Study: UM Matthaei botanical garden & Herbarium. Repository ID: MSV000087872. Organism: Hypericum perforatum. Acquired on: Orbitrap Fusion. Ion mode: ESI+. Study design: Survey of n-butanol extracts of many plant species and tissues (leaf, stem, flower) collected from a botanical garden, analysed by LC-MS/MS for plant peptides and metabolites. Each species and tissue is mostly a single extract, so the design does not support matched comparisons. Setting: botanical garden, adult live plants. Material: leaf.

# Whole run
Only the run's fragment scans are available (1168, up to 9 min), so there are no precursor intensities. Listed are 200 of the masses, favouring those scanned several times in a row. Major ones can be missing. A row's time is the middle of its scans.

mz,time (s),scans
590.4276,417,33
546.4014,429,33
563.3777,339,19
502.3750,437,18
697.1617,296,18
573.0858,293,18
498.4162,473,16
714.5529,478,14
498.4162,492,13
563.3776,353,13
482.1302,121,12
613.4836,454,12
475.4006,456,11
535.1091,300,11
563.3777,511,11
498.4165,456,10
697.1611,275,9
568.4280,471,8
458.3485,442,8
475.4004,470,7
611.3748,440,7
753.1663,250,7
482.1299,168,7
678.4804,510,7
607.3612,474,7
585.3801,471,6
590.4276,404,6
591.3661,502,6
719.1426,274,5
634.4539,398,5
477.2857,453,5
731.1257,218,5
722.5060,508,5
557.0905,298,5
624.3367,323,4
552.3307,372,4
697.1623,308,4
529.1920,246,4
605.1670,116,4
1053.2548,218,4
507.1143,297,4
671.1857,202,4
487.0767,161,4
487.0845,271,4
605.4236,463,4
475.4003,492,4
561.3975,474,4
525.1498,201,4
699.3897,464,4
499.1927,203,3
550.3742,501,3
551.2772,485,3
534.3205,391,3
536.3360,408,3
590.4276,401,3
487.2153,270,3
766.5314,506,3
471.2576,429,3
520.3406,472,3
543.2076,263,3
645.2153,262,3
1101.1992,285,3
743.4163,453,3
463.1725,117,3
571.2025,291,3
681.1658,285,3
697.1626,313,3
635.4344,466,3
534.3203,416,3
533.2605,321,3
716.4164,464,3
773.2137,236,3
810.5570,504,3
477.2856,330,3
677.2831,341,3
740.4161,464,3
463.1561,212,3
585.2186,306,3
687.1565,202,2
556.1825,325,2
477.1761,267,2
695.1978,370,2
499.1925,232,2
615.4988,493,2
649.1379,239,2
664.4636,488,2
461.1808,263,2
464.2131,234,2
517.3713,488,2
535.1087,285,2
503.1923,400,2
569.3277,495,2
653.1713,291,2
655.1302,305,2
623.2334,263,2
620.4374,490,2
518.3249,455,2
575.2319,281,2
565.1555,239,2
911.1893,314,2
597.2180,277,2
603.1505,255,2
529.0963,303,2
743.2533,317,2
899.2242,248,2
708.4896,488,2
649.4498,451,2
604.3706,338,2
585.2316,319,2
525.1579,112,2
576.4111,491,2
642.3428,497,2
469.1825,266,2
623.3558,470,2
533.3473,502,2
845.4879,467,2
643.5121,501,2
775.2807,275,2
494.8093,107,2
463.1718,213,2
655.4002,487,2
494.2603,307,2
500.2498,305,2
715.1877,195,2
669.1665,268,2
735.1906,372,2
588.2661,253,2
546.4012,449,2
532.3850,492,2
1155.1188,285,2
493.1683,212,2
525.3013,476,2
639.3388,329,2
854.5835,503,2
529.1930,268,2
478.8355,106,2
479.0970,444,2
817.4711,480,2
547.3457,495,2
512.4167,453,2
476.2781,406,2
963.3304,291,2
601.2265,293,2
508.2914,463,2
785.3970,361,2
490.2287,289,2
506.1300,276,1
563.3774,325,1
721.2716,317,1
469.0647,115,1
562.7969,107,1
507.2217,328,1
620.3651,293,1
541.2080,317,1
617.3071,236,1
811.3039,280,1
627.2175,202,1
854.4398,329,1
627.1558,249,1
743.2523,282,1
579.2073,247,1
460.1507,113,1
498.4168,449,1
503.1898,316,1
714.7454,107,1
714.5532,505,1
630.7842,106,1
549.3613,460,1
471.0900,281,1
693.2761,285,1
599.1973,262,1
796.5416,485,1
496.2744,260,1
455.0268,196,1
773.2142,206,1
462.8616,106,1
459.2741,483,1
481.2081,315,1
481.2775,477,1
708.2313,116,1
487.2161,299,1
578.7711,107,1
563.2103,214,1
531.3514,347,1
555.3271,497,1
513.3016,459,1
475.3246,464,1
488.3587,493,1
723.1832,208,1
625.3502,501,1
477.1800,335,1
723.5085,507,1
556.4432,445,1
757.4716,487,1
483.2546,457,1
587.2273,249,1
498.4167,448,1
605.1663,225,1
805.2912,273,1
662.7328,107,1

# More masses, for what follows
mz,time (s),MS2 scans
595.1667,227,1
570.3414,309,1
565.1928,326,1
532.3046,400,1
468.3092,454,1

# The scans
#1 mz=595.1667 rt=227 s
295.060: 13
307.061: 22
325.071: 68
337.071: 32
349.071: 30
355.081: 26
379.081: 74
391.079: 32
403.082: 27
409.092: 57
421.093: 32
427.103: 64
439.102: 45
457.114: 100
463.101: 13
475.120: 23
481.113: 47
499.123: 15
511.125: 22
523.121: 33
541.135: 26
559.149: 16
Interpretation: [M+H]+, C27H30O15, OC1C(CO)OC(c2c(O)c(C3OC(CO)C(O)C(O)C3O)c3oc(-c4ccc(O)cc4)cc(=O)c3c2O)C(O)C1O, Vicenin 2 [level 2] Could also be 5,7-dihydroxy-3-(4-hydroxyphenyl)-6,8-bis[3,4,5-trihydroxy-6-(hydroxymethyl)oxan-2-yl]chromen-4-one (O=c1c(-c2ccc(O)cc2)coc2c(C3OC(CO)C(O)C(O)C3O)c(O)c(C3OC(CO)C(O)C(O)C3O)c(O)c12).
Peaks:
- 559.149 C27H27O13+ (2 H2O lost)
- 541.135 C27H25O12+ (3 H2O lost)
- 511.125 C26H23O11+
- 481.113 C25H21O10+
- 457.114 C23H21O10+ (C4H10O5 lost)
- 337.071 C19H13O6+
- 307.061 C18H11O5+

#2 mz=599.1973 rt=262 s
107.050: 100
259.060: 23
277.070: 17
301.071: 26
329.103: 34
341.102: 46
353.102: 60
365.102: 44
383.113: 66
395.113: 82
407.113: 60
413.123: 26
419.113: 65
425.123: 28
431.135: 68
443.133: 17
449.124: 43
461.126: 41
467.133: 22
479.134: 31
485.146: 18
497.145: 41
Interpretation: [M+H]+ of C27H34O15, probably Phloretin + C-Hex, C-Hex, O=C(CCc1ccc(O)cc1)c1c(O)c(C2OC(CO)C(O)C(O)C2O)c(O)c(C2OC(CO)C(O)C(O)C2O)c1O.

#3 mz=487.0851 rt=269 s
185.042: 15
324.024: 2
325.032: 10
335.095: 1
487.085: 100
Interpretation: [M+Na]+ of C21H20O12; a weak lead is Hyperoside, O=c1c(OC2OC(CO)C(O)C(O)C2O)c(-c2ccc(O)c(O)c2)oc2cc(O)cc(O)c12 or something close to it.
Peaks:
- 487.085 precursor
- 185.042 C6H10NaO5+

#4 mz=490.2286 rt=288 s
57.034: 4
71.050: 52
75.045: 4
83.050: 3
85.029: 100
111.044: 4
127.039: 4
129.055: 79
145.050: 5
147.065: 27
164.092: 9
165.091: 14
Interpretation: [M+NH4]+ of C22H32O11; a weak lead is Eugenol rutinoside, C=CCc1ccc(OC2OC(COC3OC(C)C(O)C(O)C3O)C(O)C(O)C2O)c(OC)c1 or something close to it.
Ranked candidates for C22H32O11 [M+NH4]+:
- Eugenol rutinoside, C=CCc1ccc(OC2OC(COC3OC(C)C(O)C(O)C3O)C(O)C(O)C2O)c(OC)c1, p=0.35
- none of these, p=0.65
Peaks:
- 165.091 C10H13O2+
- 164.092 C6H14NO4+
- 147.065 C6H11O4+
- 145.050 C6H9O4+
- 129.055 C6H9O3+
- 111.044 C6H7O2+
- 85.029 C4H5O2+
- 75.045 C3H7O2+
- 71.050 C4H7O+
- 57.034 C3H5O+

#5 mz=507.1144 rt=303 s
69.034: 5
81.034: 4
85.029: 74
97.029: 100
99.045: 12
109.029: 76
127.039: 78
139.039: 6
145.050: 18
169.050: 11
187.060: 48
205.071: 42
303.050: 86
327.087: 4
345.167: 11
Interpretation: [M+H]+ of C23H22O13; a weak lead is CC(=O)OC1C(Oc2c(-c3ccc(O)c(O)c3)oc3cc(O)cc(O)c3c2=O)OC(CO)C(O)C1O or something close to it.
Peaks:
- 327.087 C18H15O6+ (C5H8O7 lost)
- 303.050 C15H11O7+
- 205.071 C8H13O6+
- 187.060 C8H11O5+
- 169.050 C8H9O4+
- 145.050 C6H9O4+
- 139.039 C7H7O3+
- 127.039 C6H7O3+
- 109.029 C6H5O2+
- 99.045 C5H7O2+
- 97.029 C5H5O2+
- 85.029 C4H5O2+
- 69.034 C4H5O+

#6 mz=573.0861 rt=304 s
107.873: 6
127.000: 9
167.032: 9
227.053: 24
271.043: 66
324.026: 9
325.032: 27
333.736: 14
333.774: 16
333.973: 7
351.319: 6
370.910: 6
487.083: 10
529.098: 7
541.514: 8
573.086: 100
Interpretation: [M+Na]+ of C24H22O15: Quercetin 3-O-malonylglucoside, O=C(O)CC(=O)OCC1OC(Oc2c(-c3ccc(O)c(O)c3)oc3cc(O)cc(O)c3c2=O)C(O)C(O)C1O, or an isomer much like it.
Ranked candidates for C24H22O15 [M+Na]+:
- Quercetin 3-O-malonylglucoside, O=C(O)CC(=O)OCC1OC(Oc2c(-c3ccc(O)c(O)c3)oc3cc(O)cc(O)c3c2=O)C(O)C(O)C1O, p=0.35
- O=C(O)CC(=O)OC1C(O)C(CO)OC(Oc2c(-c3ccc(O)c(O)c3)oc3cc(O)cc(O)c3c2=O)C1O, p=0.07
- none of these, p=0.58
Peaks:
- 573.086 precursor
- 529.098 C23H22NaO13+ (CO2 lost)
- 324.026 C15H9NaO7+•
- 271.043 C9H12NaO8+
- 227.053 C8H12NaO6+
- 167.032 C6H8NaO4+
- 127.000 C3H4NaO4+

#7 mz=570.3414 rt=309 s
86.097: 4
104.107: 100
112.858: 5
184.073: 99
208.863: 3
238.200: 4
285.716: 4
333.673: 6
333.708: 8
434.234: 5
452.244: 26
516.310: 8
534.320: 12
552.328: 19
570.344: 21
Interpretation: A weak lead: LPC 18:1;O3, C26H52NO10P, [M+H]+.
Peaks:
- 570.344 precursor
- 534.320 C26H49NO8P+ (2 H2O lost)
- 516.310 C26H47NO7P+ (3 H2O lost)
- 452.244 C20H39NO8P+ (C6H14O2 lost)
- 184.073 C5H15NO4P+
- 104.107 C5H14NO+

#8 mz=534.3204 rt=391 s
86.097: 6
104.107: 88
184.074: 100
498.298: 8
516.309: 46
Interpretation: Probably PC 18:2, C26H48NO8P, as [M+H]+.
Peaks:
- 516.309 C26H47NO7P+ (H2O lost)
- 498.298 C26H45NO6P+ (2 H2O lost)
- 184.074 C5H15NO4P+
- 104.107 C5H14NO+
- 86.097 C5H12N+

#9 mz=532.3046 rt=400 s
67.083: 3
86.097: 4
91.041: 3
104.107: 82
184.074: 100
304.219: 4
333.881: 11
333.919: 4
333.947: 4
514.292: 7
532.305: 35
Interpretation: Probably PC 18:3, C26H46NO8P, as [M+H]+.
Peaks:
- 532.305 precursor
- 184.074 C5H15NO4P+
- 104.107 C5H14NO+

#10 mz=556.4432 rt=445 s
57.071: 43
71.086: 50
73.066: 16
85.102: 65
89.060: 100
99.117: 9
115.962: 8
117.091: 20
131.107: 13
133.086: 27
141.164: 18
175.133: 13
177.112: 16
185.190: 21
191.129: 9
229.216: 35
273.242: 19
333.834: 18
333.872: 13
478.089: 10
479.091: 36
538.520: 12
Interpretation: [M+NH4]+ of C28H58O9; a weak lead is Octaethylene glycol monododecyl ether, CCCCCCCCCCCCOCCOCCOCCOCCOCCOCCOCCOCCO or something close to it.
Peaks:
- 191.129 C9H19O4+
- 185.190 C12H25O+
- 175.133 C9H19O3+
- 141.164 C10H21+
- 133.086 C6H13O3+
- 131.107 C7H15O2+
- 117.091 C6H13O2+
- 99.117 C7H15+
- 89.060 C4H9O2+
- 85.102 C6H13+
- 73.066 C4H9O+
- 71.086 C5H11+
- 57.071 C4H9+

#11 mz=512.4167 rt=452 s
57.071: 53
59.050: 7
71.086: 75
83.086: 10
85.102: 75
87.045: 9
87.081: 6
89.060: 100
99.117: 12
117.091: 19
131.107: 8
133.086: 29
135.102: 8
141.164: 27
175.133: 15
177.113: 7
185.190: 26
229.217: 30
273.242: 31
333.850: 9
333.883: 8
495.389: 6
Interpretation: [M+NH4]+ of C26H54O8; a weak lead is Dodecylheptaglycol, CCCCCCCCCCCCOCCOCCOCCOCCOCCOCCOCCO or something close to it. Likely class: Organooxygen compounds.
Peaks:
- 229.217 C14H29O2+
- 185.190 C12H25O+
- 177.113 C8H17O4+
- 175.133 C9H19O3+
- 141.164 C10H21+
- 135.102 C6H15O3+
- 133.086 C6H13O3+
- 131.107 C7H15O2+
- 117.091 C6H13O2+
- 99.117 C7H15+
- 89.060 C4H9O2+
- 87.081 C5H11O+
- 87.045 C4H7O2+
- 85.102 C6H13+
- 83.086 C6H11+
- 71.086 C5H11+
- 59.050 C3H7O+
- 57.071 C4H9+

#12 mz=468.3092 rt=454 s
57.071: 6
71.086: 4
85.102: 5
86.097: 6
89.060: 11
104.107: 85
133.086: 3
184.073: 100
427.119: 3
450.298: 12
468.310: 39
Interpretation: [M+H]+ of LPC 14:0, C22H46NO7P (rule-based lipid annotation).
Peaks:
- 468.310 precursor
- 184.073 C5H15NO4P+
- 104.107 C5H14NO+
- 89.060 C4H9O2+
- 86.097 C5H12N+
- 85.102 C6H13+
- 71.086 C5H11+
- 57.071 C4H9+

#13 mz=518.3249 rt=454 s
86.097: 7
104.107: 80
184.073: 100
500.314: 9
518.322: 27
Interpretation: lysophosphatidylcholine; LPC 18:3; C26H48NO7P; [M+H]+.
Peaks:
- 518.322 precursor
- 500.314 C26H47NO6P+ (H2O lost)
- 184.073 C5H15NO4P+
- 104.107 C5H14NO+
- 86.097 C5H12N+

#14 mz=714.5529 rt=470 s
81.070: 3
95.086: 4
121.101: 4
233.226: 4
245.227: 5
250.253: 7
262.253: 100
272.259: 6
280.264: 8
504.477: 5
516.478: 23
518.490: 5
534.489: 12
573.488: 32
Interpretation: A weak lead: HexCer 34:2;O3, C40H75NO9, [M+H]+.
Peaks:
- 573.488 C37H65O4+
- 534.489 C34H64NO3+ (C6H12O6 lost)
- 280.264 C18H34NO+
- 272.259 C16H34NO2+
- 262.253 C18H32N+
- 245.227 C18H29+
- 121.101 C9H13+

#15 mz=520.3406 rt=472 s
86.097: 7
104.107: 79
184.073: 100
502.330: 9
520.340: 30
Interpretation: Lipid: LPC 18:2 (C26H50NO7P, [M+H]+). The chain is known only by its carbons and double bonds.
Peaks:
- 520.340 precursor
- 502.330 C26H49NO6P+ (H2O lost)
- 184.073 C5H15NO4P+
- 104.107 C5H14NO+
- 86.097 C5H12N+

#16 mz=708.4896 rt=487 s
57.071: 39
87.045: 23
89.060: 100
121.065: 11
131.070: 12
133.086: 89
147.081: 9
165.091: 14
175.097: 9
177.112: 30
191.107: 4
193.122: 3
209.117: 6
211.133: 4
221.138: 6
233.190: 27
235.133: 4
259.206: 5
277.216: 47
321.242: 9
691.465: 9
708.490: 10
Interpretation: [M+NH4]+ of C36H66O12; best candidate, uncertain: Octoxynol-11, CC(C)(C)CC(C)(C)c1ccc(OCCOCCOCCOCCOCCOCCOCCOCCOCCOCCOCCO)cc1.
Ranked candidates for C36H66O12 [M+NH4]+:
- Octoxynol-11, CC(C)(C)CC(C)(C)c1ccc(OCCOCCOCCOCCOCCOCCOCCOCCOCCOCCOCCO)cc1, p=0.64
- CCCCCCCCc1ccc(OCCOCCOCCOCCOCCOCCOCCOCCOCCOCCOCCO)cc1, p=0.03
- none of these, p=0.33
Peaks:
- 708.490 precursor
- 691.465 C36H67O12+ (NH3 lost)
- 259.206 C18H27O+
- 233.190 C16H25O+
- 209.117 C12H17O3+
- 191.107 C12H15O2+
- 177.112 C8H17O4+
- 175.097 C8H15O4+
- 165.091 C10H13O2+
- 147.081 C10H11O+
- 133.086 C6H13O3+
- 131.070 C6H11O3+
- 121.065 C8H9O+
- 89.060 C4H9O2+
- 87.045 C4H7O2+
- 57.071 C4H9+

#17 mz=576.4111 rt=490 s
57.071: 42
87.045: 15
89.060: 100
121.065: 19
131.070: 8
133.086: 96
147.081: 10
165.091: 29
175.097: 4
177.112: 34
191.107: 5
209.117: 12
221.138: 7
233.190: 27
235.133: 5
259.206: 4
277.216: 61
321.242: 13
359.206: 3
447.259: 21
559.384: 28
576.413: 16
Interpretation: [M+NH4]+ of C30H54O9; best candidate, uncertain: Anapoe-X-114, CC(C)(C)CC(C)(C)c1ccc(OCCOCCOCCOCCOCCOCCOCCOCCO)cc1.
Ranked candidates for C30H54O9 [M+NH4]+:
- Anapoe-X-114, CC(C)(C)CC(C)(C)c1ccc(OCCOCCOCCOCCOCCOCCOCCOCCO)cc1, p=0.54
- CCCCCCCCc1ccc(OCCOCCOCCOCCOCCOCCOCCOCCO)cc1, p=0.11
- none of these, p=0.35
Peaks:
- 576.413 precursor
- 559.384 C30H55O9+ (NH3 lost)
- 259.206 C18H27O+
- 235.133 C14H19O3+
- 221.138 C10H21O5+
- 191.107 C12H15O2+
- 177.112 C8H17O4+
- 165.091 C10H13O2+
- 147.081 C10H11O+
- 133.086 C6H13O3+
- 131.070 C6H11O3+
- 121.065 C8H9O+
- 89.060 C4H9O2+
- 87.045 C4H7O2+
- 57.071 C4H9+

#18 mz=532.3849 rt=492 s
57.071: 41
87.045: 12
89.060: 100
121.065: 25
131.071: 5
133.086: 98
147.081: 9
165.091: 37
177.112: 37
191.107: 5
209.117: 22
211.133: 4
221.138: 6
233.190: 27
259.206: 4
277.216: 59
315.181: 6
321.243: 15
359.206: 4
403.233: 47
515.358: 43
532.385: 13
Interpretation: [M+NH4]+ of C28H50O8, probably CC(C)(C)CC(C)(C)c1ccc(OCCOCCOCCOCCOCCOCCOCCO)cc1. Likely class: Benzene and substituted derivatives.
Ranked candidates for C28H50O8 [M+NH4]+:
- CC(C)(C)CC(C)(C)c1ccc(OCCOCCOCCOCCOCCOCCOCCO)cc1, p=0.79
- none of these, p=0.21
Peaks:
- 532.385 precursor
- 515.358 C28H51O8+ (NH3 lost)
- 315.181 C16H27O6+
- 277.216 C18H29O2+ from *CCOCCOc1ccc(C(C)(C)CC(C)(C)C)cc1
- 233.190 C16H25O+ from *CCOc1ccc(C(C)(C)CC(C)(C)C)cc1
- 209.117 C12H17O3+
- 191.107 C12H15O2+
- 165.091 C10H13O2+
- 147.081 C10H11O+
- 131.071 C6H11O3+
- 121.065 C8H9O+
- 87.045 C4H7O2+
- 57.071 C4H9+ from *C(C)(C)C

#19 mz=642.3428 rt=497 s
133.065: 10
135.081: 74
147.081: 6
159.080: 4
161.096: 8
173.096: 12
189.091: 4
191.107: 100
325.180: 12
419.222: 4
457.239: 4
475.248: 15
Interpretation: [M+NH4]+ of C39H44O7, probably CC(C)(c1ccc(OCC(O)COc2ccc(C(C)(C)c3ccc(OCC4CO4)cc3)cc2)cc1)c1ccc(OCC2CO2)cc1. Likely class: Benzene and substituted derivatives.
Ranked candidates for C39H44O7 [M+NH4]+:
- CC(C)(c1ccc(OCC(O)COc2ccc(C(C)(C)c3ccc(OCC4CO4)cc3)cc2)cc1)c1ccc(OCC2CO2)cc1, p=0.70
- none of these, p=0.30
Peaks:
- 475.248 C30H35O5+ (C9H13NO2 lost)
- 191.107 C12H15O2+ from *C(C)(C)c1ccc(OCC2CO2)cc1
- 189.091 C12H13O2+
- 173.096 C12H13O+
- 161.096 C11H13O+
- 147.081 C10H11O+
- 135.081 C9H11O+
- 133.065 C9H9O+

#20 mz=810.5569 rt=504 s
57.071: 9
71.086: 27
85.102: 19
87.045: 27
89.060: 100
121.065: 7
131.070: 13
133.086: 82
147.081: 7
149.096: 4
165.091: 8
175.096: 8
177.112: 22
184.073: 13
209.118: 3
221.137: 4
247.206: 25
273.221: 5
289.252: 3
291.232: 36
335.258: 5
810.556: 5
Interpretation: [M+NH4]+ of C41H76O14; a weak lead is CCCCCCCCCc1ccc(OCCOCCOCCOCCOCCOCCOCCOCCOCCOCCOCCOCCOCCO)cc1 or something close to it.
Ranked candidates for C41H76O14 [M+NH4]+:
- CCCCCCCCCc1ccc(OCCOCCOCCOCCOCCOCCOCCOCCOCCOCCOCCOCCOCCO)cc1, p=0.23
- CCCCCCC(C)(C)c1ccc(OCCOCCOCCOCCOCCOCCOCCOCCOCCOCCOCCOCCOCCO)cc1, p=0.05
- CCC(C)CCC(CC)c1ccc(OCCOCCOCCOCCOCCOCCOCCOCCOCCOCCOCCOCCOCCO)cc1, p=0.05
- CCCCCC(C)(CC)c1ccc(OCCOCCOCCOCCOCCOCCOCCOCCOCCOCCOCCOCCOCCO)cc1, p=0.03
- none of these, p=0.64
Peaks:
- 810.556 precursor
- 177.112 C8H17O4+
- 175.096 C8H15O4+
- 165.091 C10H13O2+
- 147.081 C10H11O+
- 133.086 C6H13O3+
- 131.070 C6H11O3+
- 121.065 C8H9O+
- 89.060 C4H9O2+
- 87.045 C4H7O2+
- 85.102 C6H13+
- 71.086 C5H11+
- 57.071 C4H9+

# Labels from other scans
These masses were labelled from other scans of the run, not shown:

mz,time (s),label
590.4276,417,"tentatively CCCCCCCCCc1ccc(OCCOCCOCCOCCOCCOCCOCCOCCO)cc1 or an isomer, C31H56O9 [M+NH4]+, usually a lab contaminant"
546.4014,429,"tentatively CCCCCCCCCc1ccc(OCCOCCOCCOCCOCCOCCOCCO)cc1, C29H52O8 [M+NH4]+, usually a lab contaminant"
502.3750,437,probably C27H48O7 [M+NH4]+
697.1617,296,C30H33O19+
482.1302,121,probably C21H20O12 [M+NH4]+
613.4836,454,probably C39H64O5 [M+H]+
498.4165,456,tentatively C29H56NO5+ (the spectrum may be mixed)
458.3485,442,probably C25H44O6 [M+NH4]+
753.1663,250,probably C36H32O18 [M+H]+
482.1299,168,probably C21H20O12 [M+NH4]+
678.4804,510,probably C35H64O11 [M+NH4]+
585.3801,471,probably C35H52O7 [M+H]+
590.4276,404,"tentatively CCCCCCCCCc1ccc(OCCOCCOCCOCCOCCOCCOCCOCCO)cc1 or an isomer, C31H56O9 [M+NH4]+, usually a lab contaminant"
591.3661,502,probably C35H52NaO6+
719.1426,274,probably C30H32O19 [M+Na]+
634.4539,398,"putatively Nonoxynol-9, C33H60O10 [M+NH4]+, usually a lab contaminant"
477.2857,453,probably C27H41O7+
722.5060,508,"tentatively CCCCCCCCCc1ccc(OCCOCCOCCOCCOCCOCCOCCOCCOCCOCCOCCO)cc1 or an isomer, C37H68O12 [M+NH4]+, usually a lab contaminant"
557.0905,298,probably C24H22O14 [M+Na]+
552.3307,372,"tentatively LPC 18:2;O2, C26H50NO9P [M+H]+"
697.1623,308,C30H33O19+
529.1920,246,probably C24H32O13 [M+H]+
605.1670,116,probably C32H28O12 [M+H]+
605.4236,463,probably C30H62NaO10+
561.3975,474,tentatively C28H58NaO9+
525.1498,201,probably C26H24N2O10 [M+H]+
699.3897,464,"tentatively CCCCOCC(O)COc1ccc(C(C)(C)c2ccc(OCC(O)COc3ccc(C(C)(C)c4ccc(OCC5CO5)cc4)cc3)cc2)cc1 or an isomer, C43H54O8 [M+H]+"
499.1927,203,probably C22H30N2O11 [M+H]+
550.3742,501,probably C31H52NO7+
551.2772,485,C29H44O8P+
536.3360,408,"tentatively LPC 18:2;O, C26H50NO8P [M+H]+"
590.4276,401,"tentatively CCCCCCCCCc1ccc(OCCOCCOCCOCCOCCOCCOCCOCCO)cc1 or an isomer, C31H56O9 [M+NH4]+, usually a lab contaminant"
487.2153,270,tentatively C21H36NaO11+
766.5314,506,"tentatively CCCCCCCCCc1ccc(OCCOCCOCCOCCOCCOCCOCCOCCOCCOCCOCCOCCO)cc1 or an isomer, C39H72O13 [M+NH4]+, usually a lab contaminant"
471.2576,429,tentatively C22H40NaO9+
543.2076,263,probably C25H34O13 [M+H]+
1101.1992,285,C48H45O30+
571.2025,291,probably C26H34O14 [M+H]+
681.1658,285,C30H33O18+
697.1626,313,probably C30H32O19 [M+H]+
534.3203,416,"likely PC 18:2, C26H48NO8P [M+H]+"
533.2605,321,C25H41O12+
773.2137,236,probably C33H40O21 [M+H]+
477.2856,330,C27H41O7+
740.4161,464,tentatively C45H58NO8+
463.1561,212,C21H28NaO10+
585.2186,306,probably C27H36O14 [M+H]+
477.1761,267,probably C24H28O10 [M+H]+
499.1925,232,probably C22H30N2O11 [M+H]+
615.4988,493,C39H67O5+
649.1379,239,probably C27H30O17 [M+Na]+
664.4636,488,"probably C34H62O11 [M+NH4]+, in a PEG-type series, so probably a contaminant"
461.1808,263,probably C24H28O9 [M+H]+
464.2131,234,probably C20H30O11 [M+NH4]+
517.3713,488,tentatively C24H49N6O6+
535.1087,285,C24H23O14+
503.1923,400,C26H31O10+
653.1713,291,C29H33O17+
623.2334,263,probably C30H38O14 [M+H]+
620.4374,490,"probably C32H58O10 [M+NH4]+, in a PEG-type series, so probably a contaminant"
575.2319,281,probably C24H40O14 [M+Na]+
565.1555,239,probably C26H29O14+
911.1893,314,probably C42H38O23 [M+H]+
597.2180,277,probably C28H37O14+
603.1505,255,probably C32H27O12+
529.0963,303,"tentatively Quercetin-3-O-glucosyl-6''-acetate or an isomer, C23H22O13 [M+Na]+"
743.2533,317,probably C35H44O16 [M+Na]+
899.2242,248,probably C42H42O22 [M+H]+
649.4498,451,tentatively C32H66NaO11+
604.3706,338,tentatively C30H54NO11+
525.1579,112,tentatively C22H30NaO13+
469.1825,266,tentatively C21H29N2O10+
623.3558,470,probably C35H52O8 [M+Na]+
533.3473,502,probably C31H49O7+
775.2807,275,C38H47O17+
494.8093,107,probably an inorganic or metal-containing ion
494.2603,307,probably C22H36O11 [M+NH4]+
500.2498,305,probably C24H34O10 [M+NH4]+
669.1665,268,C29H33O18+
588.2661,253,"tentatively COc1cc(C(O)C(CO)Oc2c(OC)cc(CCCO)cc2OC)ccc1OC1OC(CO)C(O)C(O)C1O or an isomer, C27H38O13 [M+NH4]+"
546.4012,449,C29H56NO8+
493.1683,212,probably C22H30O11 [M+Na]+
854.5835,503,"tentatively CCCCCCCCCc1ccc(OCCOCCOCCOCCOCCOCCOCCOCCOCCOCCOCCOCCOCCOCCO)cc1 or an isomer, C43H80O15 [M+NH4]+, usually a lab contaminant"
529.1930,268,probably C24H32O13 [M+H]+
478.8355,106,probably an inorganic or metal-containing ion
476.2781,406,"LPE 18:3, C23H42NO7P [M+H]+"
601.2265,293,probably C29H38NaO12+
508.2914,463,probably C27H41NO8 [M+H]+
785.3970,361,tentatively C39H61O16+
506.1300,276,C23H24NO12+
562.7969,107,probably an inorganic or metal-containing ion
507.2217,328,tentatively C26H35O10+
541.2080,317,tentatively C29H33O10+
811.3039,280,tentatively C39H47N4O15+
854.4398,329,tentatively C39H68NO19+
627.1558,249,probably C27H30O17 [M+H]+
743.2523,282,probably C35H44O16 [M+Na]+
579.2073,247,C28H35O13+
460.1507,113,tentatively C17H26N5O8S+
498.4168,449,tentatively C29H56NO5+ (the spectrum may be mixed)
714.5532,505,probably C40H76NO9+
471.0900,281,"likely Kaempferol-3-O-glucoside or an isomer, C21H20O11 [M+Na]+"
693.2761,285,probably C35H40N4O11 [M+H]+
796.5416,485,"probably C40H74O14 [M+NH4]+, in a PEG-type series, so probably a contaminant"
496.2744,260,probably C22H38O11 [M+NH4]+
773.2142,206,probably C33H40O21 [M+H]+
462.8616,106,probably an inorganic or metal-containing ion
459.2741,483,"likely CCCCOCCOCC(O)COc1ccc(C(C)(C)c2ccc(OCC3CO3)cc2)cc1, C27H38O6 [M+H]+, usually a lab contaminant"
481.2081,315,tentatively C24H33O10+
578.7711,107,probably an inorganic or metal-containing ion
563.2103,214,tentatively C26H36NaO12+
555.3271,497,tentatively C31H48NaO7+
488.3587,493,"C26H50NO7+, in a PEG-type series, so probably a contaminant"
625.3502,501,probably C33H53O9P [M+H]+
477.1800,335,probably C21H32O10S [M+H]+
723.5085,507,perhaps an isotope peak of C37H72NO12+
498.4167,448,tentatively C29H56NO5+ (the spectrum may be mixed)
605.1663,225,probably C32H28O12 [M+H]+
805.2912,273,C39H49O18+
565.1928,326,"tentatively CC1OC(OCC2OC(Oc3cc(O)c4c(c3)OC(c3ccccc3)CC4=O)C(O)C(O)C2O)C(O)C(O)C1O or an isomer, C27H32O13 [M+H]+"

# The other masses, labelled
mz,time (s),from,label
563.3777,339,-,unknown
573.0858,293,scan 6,"Quercetin 3-O-malonylglucoside or an isomer, C24H22O15 [M+Na]+"
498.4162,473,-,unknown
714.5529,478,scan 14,"tentatively HexCer 34:2;O3, C40H75NO9 [M+H]+"
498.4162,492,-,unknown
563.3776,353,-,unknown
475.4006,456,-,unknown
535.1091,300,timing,probably [M+H]+ of the molecule that gives 557.0905 (C24H22O14)
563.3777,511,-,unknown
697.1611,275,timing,probably [M+H]+ of the molecule that gives 719.1426 (C30H32O19)
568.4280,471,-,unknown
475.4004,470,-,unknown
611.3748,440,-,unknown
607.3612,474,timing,probably [M+Na]+ of the molecule that gives 585.3801 (C35H52O7)
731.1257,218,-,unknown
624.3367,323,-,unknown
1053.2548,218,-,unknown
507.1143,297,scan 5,"tentatively CC(=O)OC1C(Oc2c(-c3ccc(O)c(O)c3)oc3cc(O)cc(O)c3c2=O)OC(CO)C(O)C1O or an isomer, C23H22O13 [M+H]+"
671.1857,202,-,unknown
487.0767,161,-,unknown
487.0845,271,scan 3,"tentatively Hyperoside or an isomer, C21H20O12 [M+Na]+"
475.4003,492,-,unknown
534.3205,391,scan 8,"likely PC 18:2, C26H48NO8P [M+H]+"
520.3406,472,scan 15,"LPC 18:2, C26H50NO7P [M+H]+"
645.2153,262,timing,probably [M+Na]+ of the molecule that gives 623.2334 (C30H38O14)
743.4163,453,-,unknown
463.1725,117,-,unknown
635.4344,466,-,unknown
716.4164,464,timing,probably [M+NH4]+ of the molecule that gives 699.3897 (C43H54O8)
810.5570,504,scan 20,"tentatively CCCCCCCCCc1ccc(OCCOCCOCCOCCOCCOCCOCCOCCOCCOCCOCCOCCOCCO)cc1 or an isomer, C41H76O14 [M+NH4]+, usually a lab contaminant"
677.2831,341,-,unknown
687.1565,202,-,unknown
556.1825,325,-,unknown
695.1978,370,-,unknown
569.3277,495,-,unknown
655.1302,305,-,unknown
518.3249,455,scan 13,"LPC 18:3, C26H48NO7P [M+H]+"
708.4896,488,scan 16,"tentatively Octoxynol-11, C36H66O12 [M+NH4]+, usually a lab contaminant"
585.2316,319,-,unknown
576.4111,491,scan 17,"tentatively Anapoe-X-114, C30H54O9 [M+NH4]+, usually a lab contaminant"
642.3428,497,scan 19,"likely CC(C)(c1ccc(OCC(O)COc2ccc(C(C)(C)c3ccc(OCC4CO4)cc3)cc2)cc1)c1ccc(OCC2CO2)cc1, C39H44O7 [M+NH4]+, usually a lab contaminant"
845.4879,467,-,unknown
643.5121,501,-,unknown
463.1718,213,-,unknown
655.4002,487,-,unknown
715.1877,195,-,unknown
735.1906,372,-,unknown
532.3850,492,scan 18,"likely CC(C)(C)CC(C)(C)c1ccc(OCCOCCOCCOCCOCCOCCOCCO)cc1, C28H50O8 [M+NH4]+, usually a lab contaminant"
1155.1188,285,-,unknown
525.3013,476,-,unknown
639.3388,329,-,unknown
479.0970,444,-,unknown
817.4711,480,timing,"probably [M+K]+ of the molecule that gives 796.5416 (C40H74O14), in a PEG-type series, so probably a contaminant"
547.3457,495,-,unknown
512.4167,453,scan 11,"tentatively Dodecylheptaglycol or an isomer, C26H54O8 [M+NH4]+, usually a lab contaminant"
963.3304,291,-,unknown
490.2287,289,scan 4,"tentatively Eugenol rutinoside or an isomer, C22H32O11 [M+NH4]+"
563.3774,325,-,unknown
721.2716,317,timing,probably [M+H]+ of the molecule that gives 743.2533 (C35H44O16)
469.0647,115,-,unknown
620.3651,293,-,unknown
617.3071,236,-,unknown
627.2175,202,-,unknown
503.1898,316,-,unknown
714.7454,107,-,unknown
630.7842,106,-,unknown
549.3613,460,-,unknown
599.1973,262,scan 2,"likely Phloretin + C-Hex, C-Hex, C27H34O15 [M+H]+"
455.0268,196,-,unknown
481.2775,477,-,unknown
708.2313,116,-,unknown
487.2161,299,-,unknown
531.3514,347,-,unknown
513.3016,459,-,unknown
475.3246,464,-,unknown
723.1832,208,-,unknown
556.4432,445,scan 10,"tentatively Octaethylene glycol monododecyl ether or an isomer, C28H58O9 [M+NH4]+, usually a lab contaminant"
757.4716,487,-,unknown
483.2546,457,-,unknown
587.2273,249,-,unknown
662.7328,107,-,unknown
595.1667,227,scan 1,"putatively Vicenin 2 or an isomer, C27H30O15 [M+H]+"
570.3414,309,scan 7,"tentatively LPC 18:1;O3, C26H52NO10P [M+H]+"
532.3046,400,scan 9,"likely PC 18:3, C26H46NO8P [M+H]+"
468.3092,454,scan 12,"LPC 14:0, C22H46NO7P [M+H]+"

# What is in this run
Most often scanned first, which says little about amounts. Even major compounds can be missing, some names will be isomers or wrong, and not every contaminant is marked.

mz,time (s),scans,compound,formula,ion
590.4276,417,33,"tentatively CCCCCCCCCc1ccc(OCCOCCOCCOCCOCCOCCOCCOCCO)cc1 or an isomer, usually a lab contaminant",C31H56O9,[M+NH4]+
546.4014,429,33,"tentatively CCCCCCCCCc1ccc(OCCOCCOCCOCCOCCOCCOCCO)cc1, usually a lab contaminant",C29H52O8,[M+NH4]+
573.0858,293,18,Quercetin 3-O-malonylglucoside or an isomer,C24H22O15,[M+Na]+
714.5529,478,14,tentatively HexCer 34:2;O3,C40H75NO9,[M+H]+
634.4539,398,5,"putatively Nonoxynol-9, usually a lab contaminant",C33H60O10,[M+NH4]+
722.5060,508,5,"tentatively CCCCCCCCCc1ccc(OCCOCCOCCOCCOCCOCCOCCOCCOCCOCCOCCO)cc1 or an isomer, usually a lab contaminant",C37H68O12,[M+NH4]+
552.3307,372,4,tentatively LPC 18:2;O2,C26H50NO9P,[M+H]+
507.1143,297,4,tentatively CC(=O)OC1C(Oc2c(-c3ccc(O)c(O)c3)oc3cc(O)cc(O)c3c2=O)OC(CO)C(O)C1O or an isomer,C23H22O13,[M+H]+
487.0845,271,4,tentatively Hyperoside or an isomer,C21H20O12,[M+Na]+
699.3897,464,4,tentatively CCCCOCC(O)COc1ccc(C(C)(C)c2ccc(OCC(O)COc3ccc(C(C)(C)c4ccc(OCC5CO5)cc4)cc3)cc2)cc1 or an isomer,C43H54O8,[M+H]+
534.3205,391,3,likely PC 18:2,C26H48NO8P,[M+H]+
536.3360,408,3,tentatively LPC 18:2;O,C26H50NO8P,[M+H]+
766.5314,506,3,"tentatively CCCCCCCCCc1ccc(OCCOCCOCCOCCOCCOCCOCCOCCOCCOCCOCCOCCO)cc1 or an isomer, usually a lab contaminant",C39H72O13,[M+NH4]+
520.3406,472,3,LPC 18:2,C26H50NO7P,[M+H]+
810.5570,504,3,"tentatively CCCCCCCCCc1ccc(OCCOCCOCCOCCOCCOCCOCCOCCOCCOCCOCCOCCOCCO)cc1 or an isomer, usually a lab contaminant",C41H76O14,[M+NH4]+
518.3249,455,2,LPC 18:3,C26H48NO7P,[M+H]+
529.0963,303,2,tentatively Quercetin-3-O-glucosyl-6''-acetate or an isomer,C23H22O13,[M+Na]+
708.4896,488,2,"tentatively Octoxynol-11, usually a lab contaminant",C36H66O12,[M+NH4]+
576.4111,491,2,"tentatively Anapoe-X-114, usually a lab contaminant",C30H54O9,[M+NH4]+
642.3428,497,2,"likely CC(C)(c1ccc(OCC(O)COc2ccc(C(C)(C)c3ccc(OCC4CO4)cc3)cc2)cc1)c1ccc(OCC2CO2)cc1, usually a lab contaminant",C39H44O7,[M+NH4]+
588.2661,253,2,tentatively COc1cc(C(O)C(CO)Oc2c(OC)cc(CCCO)cc2OC)ccc1OC1OC(CO)C(O)C(O)C1O or an isomer,C27H38O13,[M+NH4]+
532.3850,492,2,"likely CC(C)(C)CC(C)(C)c1ccc(OCCOCCOCCOCCOCCOCCOCCO)cc1, usually a lab contaminant",C28H50O8,[M+NH4]+
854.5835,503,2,"tentatively CCCCCCCCCc1ccc(OCCOCCOCCOCCOCCOCCOCCOCCOCCOCCOCCOCCOCCOCCO)cc1 or an isomer, usually a lab contaminant",C43H80O15,[M+NH4]+
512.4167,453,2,"tentatively Dodecylheptaglycol or an isomer, usually a lab contaminant",C26H54O8,[M+NH4]+
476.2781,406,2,LPE 18:3,C23H42NO7P,[M+H]+
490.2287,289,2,tentatively Eugenol rutinoside or an isomer,C22H32O11,[M+NH4]+
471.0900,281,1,likely Kaempferol-3-O-glucoside or an isomer,C21H20O11,[M+Na]+
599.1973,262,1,"likely Phloretin + C-Hex, C-Hex",C27H34O15,[M+H]+
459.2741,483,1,"likely CCCCOCCOCC(O)COc1ccc(C(C)(C)c2ccc(OCC3CO3)cc2)cc1, usually a lab contaminant",C27H38O6,[M+H]+
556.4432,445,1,"tentatively Octaethylene glycol monododecyl ether or an isomer, usually a lab contaminant",C28H58O9,[M+NH4]+
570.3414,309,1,tentatively LPC 18:1;O3,C26H52NO10P,[M+H]+
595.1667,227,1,putatively Vicenin 2 or an isomer,C27H30O15,[M+H]+
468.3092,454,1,LPC 14:0,C22H46NO7P,[M+H]+
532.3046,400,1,likely PC 18:3,C26H46NO8P,[M+H]+
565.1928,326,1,tentatively CC1OC(OCC2OC(Oc3cc(O)c4c(c3)OC(c3ccccc3)CC4=O)C(O)C(O)C2O)C(O)C(O)C1O or an isomer,C27H32O13,[M+H]+